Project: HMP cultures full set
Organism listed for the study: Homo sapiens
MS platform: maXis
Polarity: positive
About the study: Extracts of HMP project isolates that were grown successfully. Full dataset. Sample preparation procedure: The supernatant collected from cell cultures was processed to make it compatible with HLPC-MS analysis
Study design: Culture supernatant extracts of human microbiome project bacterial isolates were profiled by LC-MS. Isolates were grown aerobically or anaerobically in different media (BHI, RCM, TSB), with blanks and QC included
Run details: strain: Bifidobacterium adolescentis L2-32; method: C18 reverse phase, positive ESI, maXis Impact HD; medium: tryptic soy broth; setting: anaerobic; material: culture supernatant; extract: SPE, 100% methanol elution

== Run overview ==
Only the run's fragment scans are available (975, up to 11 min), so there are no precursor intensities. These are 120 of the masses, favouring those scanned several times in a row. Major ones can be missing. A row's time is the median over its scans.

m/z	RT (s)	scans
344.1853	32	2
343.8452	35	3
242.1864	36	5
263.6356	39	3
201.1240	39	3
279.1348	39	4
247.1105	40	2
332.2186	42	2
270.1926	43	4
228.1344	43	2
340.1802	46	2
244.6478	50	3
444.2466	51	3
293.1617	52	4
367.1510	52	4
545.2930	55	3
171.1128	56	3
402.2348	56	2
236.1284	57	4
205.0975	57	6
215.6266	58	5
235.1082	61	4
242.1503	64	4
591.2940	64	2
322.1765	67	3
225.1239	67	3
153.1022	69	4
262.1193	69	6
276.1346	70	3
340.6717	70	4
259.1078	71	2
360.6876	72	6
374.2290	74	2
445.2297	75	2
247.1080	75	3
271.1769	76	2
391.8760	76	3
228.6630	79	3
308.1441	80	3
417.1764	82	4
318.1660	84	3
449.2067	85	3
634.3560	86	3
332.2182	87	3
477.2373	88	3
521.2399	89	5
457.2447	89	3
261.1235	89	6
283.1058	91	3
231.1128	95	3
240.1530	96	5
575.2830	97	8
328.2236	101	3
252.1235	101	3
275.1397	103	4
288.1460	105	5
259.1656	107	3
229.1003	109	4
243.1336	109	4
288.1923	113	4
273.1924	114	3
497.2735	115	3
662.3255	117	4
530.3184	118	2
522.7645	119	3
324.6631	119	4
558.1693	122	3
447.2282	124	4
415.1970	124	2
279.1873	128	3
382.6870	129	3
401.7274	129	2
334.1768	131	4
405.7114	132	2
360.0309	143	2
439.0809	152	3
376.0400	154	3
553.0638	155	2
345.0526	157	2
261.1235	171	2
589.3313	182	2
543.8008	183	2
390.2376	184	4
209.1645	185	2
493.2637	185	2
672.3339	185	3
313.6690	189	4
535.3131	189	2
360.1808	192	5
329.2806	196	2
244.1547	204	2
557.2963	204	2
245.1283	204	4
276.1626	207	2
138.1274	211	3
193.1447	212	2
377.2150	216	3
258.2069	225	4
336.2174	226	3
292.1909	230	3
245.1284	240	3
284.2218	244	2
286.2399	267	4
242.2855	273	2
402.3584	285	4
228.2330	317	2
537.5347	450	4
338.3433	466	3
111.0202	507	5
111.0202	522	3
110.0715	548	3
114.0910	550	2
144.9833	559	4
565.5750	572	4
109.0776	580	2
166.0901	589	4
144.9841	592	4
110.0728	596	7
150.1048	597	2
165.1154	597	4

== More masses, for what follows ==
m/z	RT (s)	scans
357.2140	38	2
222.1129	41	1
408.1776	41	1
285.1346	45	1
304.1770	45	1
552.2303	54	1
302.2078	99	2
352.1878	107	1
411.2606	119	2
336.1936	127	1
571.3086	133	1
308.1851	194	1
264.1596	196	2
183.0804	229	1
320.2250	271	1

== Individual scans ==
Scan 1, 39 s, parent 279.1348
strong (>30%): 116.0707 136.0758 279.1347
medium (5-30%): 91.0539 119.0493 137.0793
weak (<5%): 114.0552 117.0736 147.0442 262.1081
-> [M+H]+ of tyrosyl-proline (C14H18N2O4); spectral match. NC(Cc1ccc(O)cc1)C(=O)N1CCCC1C(=O)O. Class: Carboxylic acids and derivatives.
Assigned peaks: 91.0539 C7H7+ benzyl/tropylium; 114.0552 C5H8NO2+ (*N1CCCC1C(=O)O); 116.0707 C5H10NO2+ (*N1CCCC1C(=O)O); 119.0493 C8H7O+ (C6H12N2O3 lost); 136.0758 C8H10NO+ tyrosine immonium; 147.0442 C9H7O2+ (C5H12N2O2 lost); 262.1081 C14H16NO4+ (NH3 lost); 279.1347 C14H19N2O4+ precursor

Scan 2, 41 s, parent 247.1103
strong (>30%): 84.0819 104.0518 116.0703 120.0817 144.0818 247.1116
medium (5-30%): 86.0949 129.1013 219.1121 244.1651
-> [M+H]+ of C10H18N2O3S; probably Methionylproline, CSCCC(N)C(=O)N1CCCC1C(=O)O or a near isomer. Estimated probability 0.71. Likely class: Carboxylic acids and derivatives.
Assigned peaks: 84.0819 C5H10N+ (C5H9NO3S lost); 104.0518 C4H10NS+ (C6H9NO3 lost); 116.0703 C5H10NO2+ (C5H9NOS lost); 120.0817 C8H10N+; 129.1013 C6H13N2O+ (C4H6O2S lost); 144.0818 C10H10N+; 247.1116 C10H19N2O3S+ precursor

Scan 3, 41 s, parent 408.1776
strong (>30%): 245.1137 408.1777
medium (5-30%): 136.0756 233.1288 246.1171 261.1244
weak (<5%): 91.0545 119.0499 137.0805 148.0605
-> [M+H]+ of C19H25N3O7; probably Tyr-Pro-Glu, NC(Cc1ccc(O)cc1)C(=O)N1CCCC1C(=O)NC(CCC(=O)O)C(=O)O or a near isomer. Estimated probability 0.77. Likely class: Polypeptides.
Assigned peaks: 136.0756 C8H10NO+; 233.1288 C13H17N2O2+ (C6H9NO5 lost); 245.1137 C10H17N2O5+ (C9H9NO2 lost); 261.1244 C14H17N2O3+ (C5H9NO4 lost); 408.1777 C19H26N3O7+ precursor

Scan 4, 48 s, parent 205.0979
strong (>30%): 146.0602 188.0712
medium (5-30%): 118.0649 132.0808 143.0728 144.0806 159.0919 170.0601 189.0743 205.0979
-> Neutral formula C11H12N2O2 ([M+H]+); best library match Tryptophan, SMILES NC(Cc1c[nH]c2ccccc12)C(=O)O. Ambiguous: O=C(O)CNCc1c[nH]c2ccccc12 fits too. Class: Organoheterocyclic compounds > Indoles and derivatives.
Assigned peaks: 118.0649 C8H8N+ (C3H5NO2 lost); 132.0808 C9H10N+ (C2H3NO2 lost); 144.0806 C10H10N+ (CH3NO2 lost); 146.0602 C9H8NO+ (C2H5NO lost); 159.0919 C10H11N2+ (CH2O2 lost); 170.0601 C11H8NO+ (H2O + NH3 lost); 188.0712 C11H10NO2+ (NH3 lost); 205.0979 C11H13N2O2+ precursor

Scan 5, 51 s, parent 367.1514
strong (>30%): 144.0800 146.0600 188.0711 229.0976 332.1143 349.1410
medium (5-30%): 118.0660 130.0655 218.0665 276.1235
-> [M+H]+ of C17H22N2O7; probably 1-beta-D-Glucopyranosyl-L-tryptophan, NC(Cc1cn(C2OC(CO)C(O)C(O)C2O)c2ccccc12)C(=O)O or a near isomer. Estimated probability 0.84.
Assigned peaks: 118.0660 C8H8N+; 130.0655 C9H8N+; 144.0800 C10H10N+; 146.0600 C9H8NO+; 188.0711 C11H10NO2+ (C6H13NO5 lost); 218.0665 C8H12NO6+ (C9H11NO lost); 229.0976 C13H13N2O2+ (C4H10O5 lost); 276.1235 C15H18NO4+ (C2H5NO3 lost); 332.1143 C17H18NO6+ (H2O + NH3 lost); 349.1410 C17H21N2O6+ (H2O lost)

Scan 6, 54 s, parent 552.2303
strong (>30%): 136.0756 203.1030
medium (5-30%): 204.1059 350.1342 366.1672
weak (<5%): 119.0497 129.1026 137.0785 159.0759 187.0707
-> Tentatively CC(NC(=O)C(N)CC(=O)O)C(=O)NC(Cc1ccc(O)cc1)C(=O)N1CCCC1C(=O)NC(CO)C(=O)O or a related isomer (C24H33N5O10, [M+H]+). Estimated probability 0.55. Likely class: Polypeptides.
Assigned peaks: 119.0497 C8H7O+; 136.0756 C8H10NO+; 159.0759 C6H11N2O3+; 187.0707 C7H11N2O4+; 203.1030 C8H15N2O4+; 350.1342 C16H20N3O6+

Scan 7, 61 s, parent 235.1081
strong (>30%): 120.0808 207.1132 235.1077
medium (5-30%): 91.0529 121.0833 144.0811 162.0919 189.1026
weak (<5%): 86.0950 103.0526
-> [M+H]+ of C12H14N2O3; probably CYCLO(-PHE-SER), O=C1NC(Cc2ccccc2)C(=O)NC1CO or a near isomer. Estimated probability 0.73. Likely class: Carboxylic acids and derivatives.
Assigned peaks: 91.0529 C7H7+ (C5H8N2O3 lost); 120.0808 C8H10N+ (C4H5NO3 lost); 144.0811 C10H10N+ (C2H5NO3 lost); 162.0919 C10H12NO+ (C2H3NO2 lost); 189.1026 C11H13N2O+ (CH2O2 lost); 207.1132 C11H15N2O2+ (CO lost); 235.1077 C12H15N2O3+ precursor

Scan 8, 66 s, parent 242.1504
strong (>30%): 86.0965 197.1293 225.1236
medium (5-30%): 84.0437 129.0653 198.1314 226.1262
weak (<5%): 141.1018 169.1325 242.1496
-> Tentatively CC(C)CC1NC(=O)C(CCC(N)=O)NC1=O or a related isomer (C11H19N3O3, [M+H]+). Estimated probability 0.63. Likely class: Carboxylic acids and derivatives.
Assigned peaks: 84.0437 C4H6NO+ (C7H14N2O2 lost); 86.0965 C5H12N+ (C6H8N2O3 lost); 129.0653 C5H9N2O2+ (C6H11NO lost); 197.1293 C10H17N2O2+ (CH3NO lost); 225.1236 C11H17N2O3+ (NH3 lost); 242.1496 C11H20N3O3+ precursor

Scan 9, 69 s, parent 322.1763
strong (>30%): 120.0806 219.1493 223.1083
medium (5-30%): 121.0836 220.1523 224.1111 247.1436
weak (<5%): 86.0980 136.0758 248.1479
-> [M+H]+ of C16H23N3O4; probably Val-Phe-Gly, CC(C)C(N)C(=O)NC(Cc1ccccc1)C(=O)NCC(=O)O or a near isomer. Estimated probability 0.79. Likely class: Polypeptides.
Assigned peaks: 120.0806 C8H10N+; 219.1493 C13H19N2O+ (C3H5NO3 lost); 223.1083 C11H15N2O3+ (C5H9NO lost); 247.1436 C14H19N2O2+ (C2H5NO2 lost)

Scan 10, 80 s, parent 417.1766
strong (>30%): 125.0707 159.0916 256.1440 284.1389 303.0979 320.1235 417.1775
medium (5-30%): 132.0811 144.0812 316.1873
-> [M+H]+ of C20H24N4O6; probably O=C(O)CC(NC(=O)C(Cc1c[nH]c2ccccc12)NC(=O)C1CCCN1)C(=O)O or a near isomer. Estimated probability 0.78.
Assigned peaks: 125.0707 C6H9N2O+; 132.0811 C9H10N+; 144.0812 C10H10N+; 159.0916 C10H11N2+; 256.1440 C15H18N3O+ (C5H7NO5 lost); 284.1389 C16H18N3O2+ (C4H7NO4 lost); 303.0979 C15H15N2O5+ (C5H10N2O lost); 316.1873 C17H24N4O2+•; 320.1235 C15H18N3O5+ (C5H7NO lost); 417.1775 C20H25N4O6+ precursor

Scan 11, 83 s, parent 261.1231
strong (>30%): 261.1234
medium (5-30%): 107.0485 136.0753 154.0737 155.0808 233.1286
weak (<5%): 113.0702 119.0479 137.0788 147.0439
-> [M+H]+ of C14H16N2O3. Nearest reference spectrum cyclo(tyrosyl-prolyl), O=C1C(Cc2ccc(O)cc2)N=C(O)C2CCCN12; the fit is partial, so an isomer is as likely. (Carboxylic acids and derivatives).
Assigned peaks: 107.0485 C7H7O+ (C7H10N2O2 lost); 113.0702 C5H9N2O+ (C9H8O2 lost); 119.0479 C8H7O+ (C6H10N2O2 lost); 136.0753 C8H10NO+ (C6H7NO2 lost); 147.0439 C9H7O2+ (C5H10N2O lost); 154.0737 C7H10N2O2+•; 155.0808 C7H11N2O2+ (C7H6O lost); 233.1286 C13H17N2O2+ (CO lost); 261.1234 C14H17N2O3+ precursor

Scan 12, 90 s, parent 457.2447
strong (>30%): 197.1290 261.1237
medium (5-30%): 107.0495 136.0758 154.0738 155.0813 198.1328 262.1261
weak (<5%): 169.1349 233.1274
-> Tentatively Mabetailiamide, CC(C)C1NC(=O)C2CCCN2C(=O)C(Cc2ccc(O)cc2)NC(=O)C2CCCN2C1=O or a related isomer (C24H32N4O5, [M+H]+). Estimated probability 0.60. Likely class: Carboxylic acids and derivatives.
Assigned peaks: 107.0495 C7H7O+; 136.0758 C8H10NO+; 155.0813 C7H11N2O2+; 197.1290 C10H17N2O2+; 261.1237 C14H17N2O3+ (C10H16N2O2 lost)

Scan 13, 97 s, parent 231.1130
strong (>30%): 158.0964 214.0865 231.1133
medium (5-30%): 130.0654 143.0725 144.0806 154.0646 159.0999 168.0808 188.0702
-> [M+H]+, C13H14N2O2, c1ccc2c3c([nH]c2c1)C(C)NC(C(=O)O)C3, Tetrahydroharman-3-carboxylic acid [level 2]. Belongs to Alkaloids and derivatives / Harmala alkaloids.
Assigned peaks: 130.0654 C9H8N+ indolylmethyl (quinolinium); 143.0725 C10H9N+•; 144.0806 C10H10N+ (C3H5NO2 lost); 154.0646 C11H8N+ (C2H7NO2 lost); 158.0964 C11H12N+ (C2H3NO2 lost); 168.0808 C12H10N+ (CH5NO2 lost); 188.0702 C11H10NO2+ (C2H5N lost); 214.0865 C13H12NO2+ (NH3 lost); 231.1133 C13H15N2O2+ precursor

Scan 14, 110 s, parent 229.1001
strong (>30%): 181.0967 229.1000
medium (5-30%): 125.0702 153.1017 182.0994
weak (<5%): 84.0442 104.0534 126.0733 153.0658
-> Tentatively cyclo(methionylpropyl), CSCCC1NC(=O)C2CCCN2C1=O or a related isomer (C10H16N2O2S, [M+H]+). Estimated probability 0.60.
Assigned peaks: 125.0702 C6H9N2O+ (C4H8OS lost); 153.1017 C8H13N2O+ (C2H4OS lost); 181.0967 C9H13N2O2+ (CH4S lost); 229.1000 C10H17N2O2S+ precursor

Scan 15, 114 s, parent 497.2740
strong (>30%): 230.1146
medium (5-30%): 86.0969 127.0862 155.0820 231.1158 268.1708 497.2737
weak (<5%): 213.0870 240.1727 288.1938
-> Tentatively CCC(C)C(NC(=O)C1CCCN1C(=O)CN)C(=O)N1CCCC1C(=O)NC(CC(N)=O)C(=O)O or a related isomer (C22H36N6O7, [M+H]+). Estimated probability 0.52. Likely class: Polypeptides.
Assigned peaks: 86.0969 C5H12N+; 127.0862 C6H11N2O+; 155.0820 C7H11N2O2+; 268.1708 C18H22NO+; 497.2737 C22H37N6O7+ precursor

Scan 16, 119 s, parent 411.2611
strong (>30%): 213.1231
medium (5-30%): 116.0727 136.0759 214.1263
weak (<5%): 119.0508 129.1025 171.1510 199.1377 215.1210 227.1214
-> [M+H]+ of C20H34N4O5; probably CC(C)C(N)C(=O)NC(C(=O)N1CCCC1C(=O)N1CCCC1C(=O)O)C(C)C or a near isomer. Estimated probability 0.74. Likely class: Polypeptides.
Assigned peaks: 136.0759 C8H10NO+; 213.1231 C10H17N2O3+ (C10H18N2O2 lost)

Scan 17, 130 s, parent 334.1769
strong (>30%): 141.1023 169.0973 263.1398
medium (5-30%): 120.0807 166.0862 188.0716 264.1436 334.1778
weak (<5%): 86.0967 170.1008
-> [M+H]+ of C17H23N3O4; probably Ala-Pro-Phe, CC(N)C(=O)N1CCCC1C(=O)NC(Cc1ccccc1)C(=O)O or a near isomer. Estimated probability 0.75. Likely class: Polypeptides.
Assigned peaks: 120.0807 C8H10N+; 141.1023 C7H13N2O+ (C10H11NO3 lost); 166.0862 C9H12NO2+ (C8H12N2O2 lost); 169.0973 C8H13N2O2+ (C9H11NO2 lost); 188.0716 C11H10NO2+ (C6H14N2O2 lost); 263.1398 C14H19N2O3+ (C3H5NO lost); 334.1778 C17H24N3O4+ precursor

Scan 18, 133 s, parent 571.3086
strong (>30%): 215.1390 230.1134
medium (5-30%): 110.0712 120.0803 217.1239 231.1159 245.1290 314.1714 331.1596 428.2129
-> Tentatively CCC(C)C(NC(=O)C(N)CCC(=O)O)C(=O)NC(C(=O)N1CCCC1C(=O)NC(CC(N)=O)C(=O)O)C(C)C or a related isomer (C25H42N6O9, [M+H]+). Estimated probability 0.51.
Chance of each structure for C25H42N6O9 [M+H]+: CCC(C)C(NC(=O)C(N)CCC(=O)O)C(=O)NC(C(=O)N1CCCC1C(=O)NC(CC(N)=O)C(=O)O)C(C)C, p=0.13; none of these, p=0.87
Assigned peaks: 110.0712 C5H8N3+; 120.0803 C8H10N+; 215.1390 C10H19N2O3+; 230.1134 C9H16N3O4+; 245.1290 C14H17N2O2+; 314.1714 C14H24N3O5+; 331.1596 C13H23N4O6+; 428.2129 C18H30N5O7+ (C7H13NO2 lost)

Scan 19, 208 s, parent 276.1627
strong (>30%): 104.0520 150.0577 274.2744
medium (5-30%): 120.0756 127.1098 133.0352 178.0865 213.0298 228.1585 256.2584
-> [M+H]+ of C13H25NO3S; probably Met-C8:0, CCCCCCCC(=O)NC(CCSC)C(=O)O or a near isomer. This scan alone may not settle the call. Estimated probability 0.70.
Chance of each structure for C13H25NO3S [M+H]+: Met-C8:0, CCCCCCCC(=O)NC(CCSC)C(=O)O, p=0.35; none of these, p=0.65
Assigned peaks: 104.0520 C4H10NS+ (C9H16O3 lost); 150.0577 C5H12NO2S+ (C8H14O lost); 228.1585 C12H22NO3+ (CH4S lost)

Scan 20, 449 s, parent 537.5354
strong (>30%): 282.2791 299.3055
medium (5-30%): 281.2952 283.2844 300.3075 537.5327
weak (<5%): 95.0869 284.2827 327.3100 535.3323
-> Tentatively N-[2-(hexadecanoylamino)ethyl]hexadecanamide, CCCCCCCCCCCCCCCC(=O)NCCNC(=O)CCCCCCCCCCCCCCC or a related isomer (C34H68N2O2, [M+H]+). Estimated probability 0.68. Likely class: Fatty Acyls.
Assigned peaks: 281.2952 C18H37N2+; 282.2791 C18H36NO+; 299.3055 C18H39N2O+; 537.5327 C34H69N2O2+ precursor

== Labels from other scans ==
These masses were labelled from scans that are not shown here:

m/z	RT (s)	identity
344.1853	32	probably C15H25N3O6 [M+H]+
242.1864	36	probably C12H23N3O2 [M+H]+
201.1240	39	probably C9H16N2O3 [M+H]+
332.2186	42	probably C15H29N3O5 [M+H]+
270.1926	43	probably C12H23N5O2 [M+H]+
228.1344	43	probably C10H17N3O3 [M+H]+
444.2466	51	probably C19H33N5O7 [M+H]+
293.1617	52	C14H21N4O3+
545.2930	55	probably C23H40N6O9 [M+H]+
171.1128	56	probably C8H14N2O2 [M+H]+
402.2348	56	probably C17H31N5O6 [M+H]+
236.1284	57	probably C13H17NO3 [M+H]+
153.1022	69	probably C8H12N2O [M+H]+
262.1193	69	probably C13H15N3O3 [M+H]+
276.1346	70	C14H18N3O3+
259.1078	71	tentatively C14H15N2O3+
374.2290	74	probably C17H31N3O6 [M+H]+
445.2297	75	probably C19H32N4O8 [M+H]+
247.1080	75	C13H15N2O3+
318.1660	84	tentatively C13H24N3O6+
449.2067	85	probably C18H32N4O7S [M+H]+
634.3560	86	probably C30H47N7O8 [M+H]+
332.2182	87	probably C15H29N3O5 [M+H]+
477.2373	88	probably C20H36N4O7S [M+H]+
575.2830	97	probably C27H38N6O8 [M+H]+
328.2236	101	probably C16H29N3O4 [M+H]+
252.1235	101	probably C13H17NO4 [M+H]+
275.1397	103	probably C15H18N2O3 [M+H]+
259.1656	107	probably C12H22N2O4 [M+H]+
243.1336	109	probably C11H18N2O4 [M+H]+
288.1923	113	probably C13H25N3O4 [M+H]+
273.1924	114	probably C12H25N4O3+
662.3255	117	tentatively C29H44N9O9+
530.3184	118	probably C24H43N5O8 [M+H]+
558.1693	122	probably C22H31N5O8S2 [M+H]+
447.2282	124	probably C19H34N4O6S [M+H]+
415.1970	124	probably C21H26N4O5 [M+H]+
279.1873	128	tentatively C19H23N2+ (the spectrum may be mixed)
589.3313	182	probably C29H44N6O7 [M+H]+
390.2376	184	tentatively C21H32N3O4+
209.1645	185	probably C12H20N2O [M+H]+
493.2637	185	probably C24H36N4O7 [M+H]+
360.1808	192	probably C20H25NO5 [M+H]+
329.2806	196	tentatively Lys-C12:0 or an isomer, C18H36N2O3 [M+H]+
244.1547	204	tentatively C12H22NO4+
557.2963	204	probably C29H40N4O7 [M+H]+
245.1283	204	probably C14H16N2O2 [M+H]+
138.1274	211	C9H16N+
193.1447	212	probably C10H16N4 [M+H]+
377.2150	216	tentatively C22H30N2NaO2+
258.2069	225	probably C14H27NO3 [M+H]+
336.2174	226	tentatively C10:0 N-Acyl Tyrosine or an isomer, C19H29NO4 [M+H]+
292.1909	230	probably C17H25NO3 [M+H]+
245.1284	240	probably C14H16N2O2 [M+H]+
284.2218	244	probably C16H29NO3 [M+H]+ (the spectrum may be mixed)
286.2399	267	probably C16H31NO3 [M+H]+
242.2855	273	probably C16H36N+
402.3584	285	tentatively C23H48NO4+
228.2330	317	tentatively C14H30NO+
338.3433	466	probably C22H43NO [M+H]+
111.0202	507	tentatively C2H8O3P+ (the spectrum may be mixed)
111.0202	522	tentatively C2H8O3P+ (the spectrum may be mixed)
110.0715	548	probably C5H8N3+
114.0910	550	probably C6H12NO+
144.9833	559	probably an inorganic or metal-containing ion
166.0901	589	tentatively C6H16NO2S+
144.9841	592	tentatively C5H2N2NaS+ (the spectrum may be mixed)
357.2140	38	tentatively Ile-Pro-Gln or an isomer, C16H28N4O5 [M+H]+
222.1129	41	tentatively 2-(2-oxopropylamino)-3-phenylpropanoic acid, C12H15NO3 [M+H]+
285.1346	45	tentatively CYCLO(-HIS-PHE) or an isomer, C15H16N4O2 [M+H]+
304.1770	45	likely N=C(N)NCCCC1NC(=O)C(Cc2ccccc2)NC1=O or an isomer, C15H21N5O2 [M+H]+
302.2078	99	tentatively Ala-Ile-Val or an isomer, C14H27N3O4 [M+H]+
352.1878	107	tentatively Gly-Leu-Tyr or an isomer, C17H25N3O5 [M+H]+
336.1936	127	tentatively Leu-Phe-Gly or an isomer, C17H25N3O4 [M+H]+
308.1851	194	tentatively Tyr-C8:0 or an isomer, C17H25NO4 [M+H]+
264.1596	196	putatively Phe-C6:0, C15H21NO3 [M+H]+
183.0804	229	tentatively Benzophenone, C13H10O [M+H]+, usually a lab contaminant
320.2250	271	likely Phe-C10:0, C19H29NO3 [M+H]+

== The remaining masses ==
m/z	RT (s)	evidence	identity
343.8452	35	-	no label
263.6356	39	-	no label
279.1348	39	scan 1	putatively tyrosyl-proline, C14H18N2O4 [M+H]+
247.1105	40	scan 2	likely Methionylproline or an isomer, C10H18N2O3S [M+H]+
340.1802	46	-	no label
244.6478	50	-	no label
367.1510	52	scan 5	likely 1-beta-D-Glucopyranosyl-L-tryptophan or an isomer, C17H22N2O7 [M+H]+
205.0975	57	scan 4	putatively Tryptophan or an isomer, C11H12N2O2 [M+H]+
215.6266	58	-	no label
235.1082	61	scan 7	likely CYCLO(-PHE-SER) or an isomer, C12H14N2O3 [M+H]+
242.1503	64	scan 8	tentatively CC(C)CC1NC(=O)C(CCC(N)=O)NC1=O or an isomer, C11H19N3O3 [M+H]+
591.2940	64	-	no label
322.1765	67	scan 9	likely Val-Phe-Gly or an isomer, C16H23N3O4 [M+H]+
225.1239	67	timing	probably [M+H-NH3]+ of the molecule that gives 242.1503 (tentatively CC(C)CC1NC(=O)C(CCC(N)=O)NC1=O or an isomer)
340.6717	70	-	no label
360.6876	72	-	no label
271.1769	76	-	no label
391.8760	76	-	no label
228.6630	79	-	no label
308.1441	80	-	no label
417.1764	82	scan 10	likely O=C(O)CC(NC(=O)C(Cc1c[nH]c2ccccc12)NC(=O)C1CCCN1)C(=O)O or an isomer, C20H24N4O6 [M+H]+
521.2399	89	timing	probably [2M+H]+ of the molecule that gives 261.1235 (tentatively cyclo(tyrosyl-prolyl) or an isomer)
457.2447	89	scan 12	tentatively Mabetailiamide or an isomer, C24H32N4O5 [M+H]+
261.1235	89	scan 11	tentatively cyclo(tyrosyl-prolyl) or an isomer, C14H16N2O3 [M+H]+
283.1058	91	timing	probably [M+Na]+ of the molecule that gives 261.1235 (tentatively cyclo(tyrosyl-prolyl) or an isomer)
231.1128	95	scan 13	putatively Tetrahydroharman-3-carboxylic acid, C13H14N2O2 [M+H]+
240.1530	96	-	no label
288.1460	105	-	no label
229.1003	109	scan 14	tentatively cyclo(methionylpropyl) or an isomer, C10H16N2O2S [M+H]+
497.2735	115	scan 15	tentatively CCC(C)C(NC(=O)C1CCCN1C(=O)CN)C(=O)N1CCCC1C(=O)NC(CC(N)=O)C(=O)O or an isomer, C22H36N6O7 [M+H]+
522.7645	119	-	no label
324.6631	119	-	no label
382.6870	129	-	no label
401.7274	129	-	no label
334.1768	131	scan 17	likely Ala-Pro-Phe or an isomer, C17H23N3O4 [M+H]+
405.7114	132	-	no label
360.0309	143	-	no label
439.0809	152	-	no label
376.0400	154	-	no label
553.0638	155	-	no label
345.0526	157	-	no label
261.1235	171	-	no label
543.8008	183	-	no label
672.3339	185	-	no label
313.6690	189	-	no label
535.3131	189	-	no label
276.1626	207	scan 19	likely Met-C8:0 or an isomer, C13H25NO3S [M+H]+
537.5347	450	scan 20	tentatively N-[2-(hexadecanoylamino)ethyl]hexadecanamide or an isomer, C34H68N2O2 [M+H]+, usually a lab contaminant
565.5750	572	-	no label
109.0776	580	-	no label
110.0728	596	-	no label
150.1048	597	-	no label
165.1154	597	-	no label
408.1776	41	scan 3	likely Tyr-Pro-Glu or an isomer, C19H25N3O7 [M+H]+
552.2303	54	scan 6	tentatively CC(NC(=O)C(N)CC(=O)O)C(=O)NC(Cc1ccc(O)cc1)C(=O)N1CCCC1C(=O)NC(CO)C(=O)O or an isomer, C24H33N5O10 [M+H]+
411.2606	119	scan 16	likely CC(C)C(N)C(=O)NC(C(=O)N1CCCC1C(=O)N1CCCC1C(=O)O)C(C)C or an isomer, C20H34N4O5 [M+H]+
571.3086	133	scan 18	tentatively CCC(C)C(NC(=O)C(N)CCC(=O)O)C(=O)NC(C(=O)N1CCCC1C(=O)NC(CC(N)=O)C(=O)O)C(C)C or an isomer, C25H42N6O9 [M+H]+

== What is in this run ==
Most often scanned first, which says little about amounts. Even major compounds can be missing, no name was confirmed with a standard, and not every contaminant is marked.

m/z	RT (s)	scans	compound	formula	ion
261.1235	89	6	tentatively cyclo(tyrosyl-prolyl) or an isomer	C14H16N2O3	[M+H]+
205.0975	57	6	putatively Tryptophan or an isomer	C11H12N2O2	[M+H]+
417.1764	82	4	likely O=C(O)CC(NC(=O)C(Cc1c[nH]c2ccccc12)NC(=O)C1CCCN1)C(=O)O or an isomer	C20H24N4O6	[M+H]+
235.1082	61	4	likely CYCLO(-PHE-SER) or an isomer	C12H14N2O3	[M+H]+
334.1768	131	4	likely Ala-Pro-Phe or an isomer	C17H23N3O4	[M+H]+
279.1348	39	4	putatively tyrosyl-proline	C14H18N2O4	[M+H]+
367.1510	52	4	likely 1-beta-D-Glucopyranosyl-L-tryptophan or an isomer	C17H22N2O7	[M+H]+
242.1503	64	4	tentatively CC(C)CC1NC(=O)C(CCC(N)=O)NC1=O or an isomer	C11H19N3O3	[M+H]+
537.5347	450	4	tentatively N-[2-(hexadecanoylamino)ethyl]hexadecanamide or an isomer, usually a lab contaminant	C34H68N2O2	[M+H]+
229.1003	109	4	tentatively cyclo(methionylpropyl) or an isomer	C10H16N2O2S	[M+H]+
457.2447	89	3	tentatively Mabetailiamide or an isomer	C24H32N4O5	[M+H]+
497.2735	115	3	tentatively CCC(C)C(NC(=O)C1CCCN1C(=O)CN)C(=O)N1CCCC1C(=O)NC(CC(N)=O)C(=O)O or an isomer	C22H36N6O7	[M+H]+
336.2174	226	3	tentatively C10:0 N-Acyl Tyrosine or an isomer	C19H29NO4	[M+H]+
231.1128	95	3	putatively Tetrahydroharman-3-carboxylic acid	C13H14N2O2	[M+H]+
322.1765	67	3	likely Val-Phe-Gly or an isomer	C16H23N3O4	[M+H]+
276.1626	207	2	likely Met-C8:0 or an isomer	C13H25NO3S	[M+H]+
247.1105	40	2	likely Methionylproline or an isomer	C10H18N2O3S	[M+H]+
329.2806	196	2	tentatively Lys-C12:0 or an isomer	C18H36N2O3	[M+H]+
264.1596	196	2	putatively Phe-C6:0	C15H21NO3	[M+H]+
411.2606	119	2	likely CC(C)C(N)C(=O)NC(C(=O)N1CCCC1C(=O)N1CCCC1C(=O)O)C(C)C or an isomer	C20H34N4O5	[M+H]+
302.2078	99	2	tentatively Ala-Ile-Val or an isomer	C14H27N3O4	[M+H]+
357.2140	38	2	tentatively Ile-Pro-Gln or an isomer	C16H28N4O5	[M+H]+
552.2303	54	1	tentatively CC(NC(=O)C(N)CC(=O)O)C(=O)NC(Cc1ccc(O)cc1)C(=O)N1CCCC1C(=O)NC(CO)C(=O)O or an isomer	C24H33N5O10	[M+H]+
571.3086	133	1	tentatively CCC(C)C(NC(=O)C(N)CCC(=O)O)C(=O)NC(C(=O)N1CCCC1C(=O)NC(CC(N)=O)C(=O)O)C(C)C or an isomer	C25H42N6O9	[M+H]+
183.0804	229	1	tentatively Benzophenone, usually a lab contaminant	C13H10O	[M+H]+
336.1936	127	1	tentatively Leu-Phe-Gly or an isomer	C17H25N3O4	[M+H]+
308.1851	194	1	tentatively Tyr-C8:0 or an isomer	C17H25NO4	[M+H]+
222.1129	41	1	tentatively 2-(2-oxopropylamino)-3-phenylpropanoic acid	C12H15NO3	[M+H]+
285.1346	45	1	tentatively CYCLO(-HIS-PHE) or an isomer	C15H16N4O2	[M+H]+
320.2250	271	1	likely Phe-C10:0	C19H29NO3	[M+H]+
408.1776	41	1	likely Tyr-Pro-Glu or an isomer	C19H25N3O7	[M+H]+
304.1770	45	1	likely N=C(N)NCCCC1NC(=O)C(Cc2ccccc2)NC1=O or an isomer	C15H21N5O2	[M+H]+
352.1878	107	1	tentatively Gly-Leu-Tyr or an isomer	C17H25N3O5	[M+H]+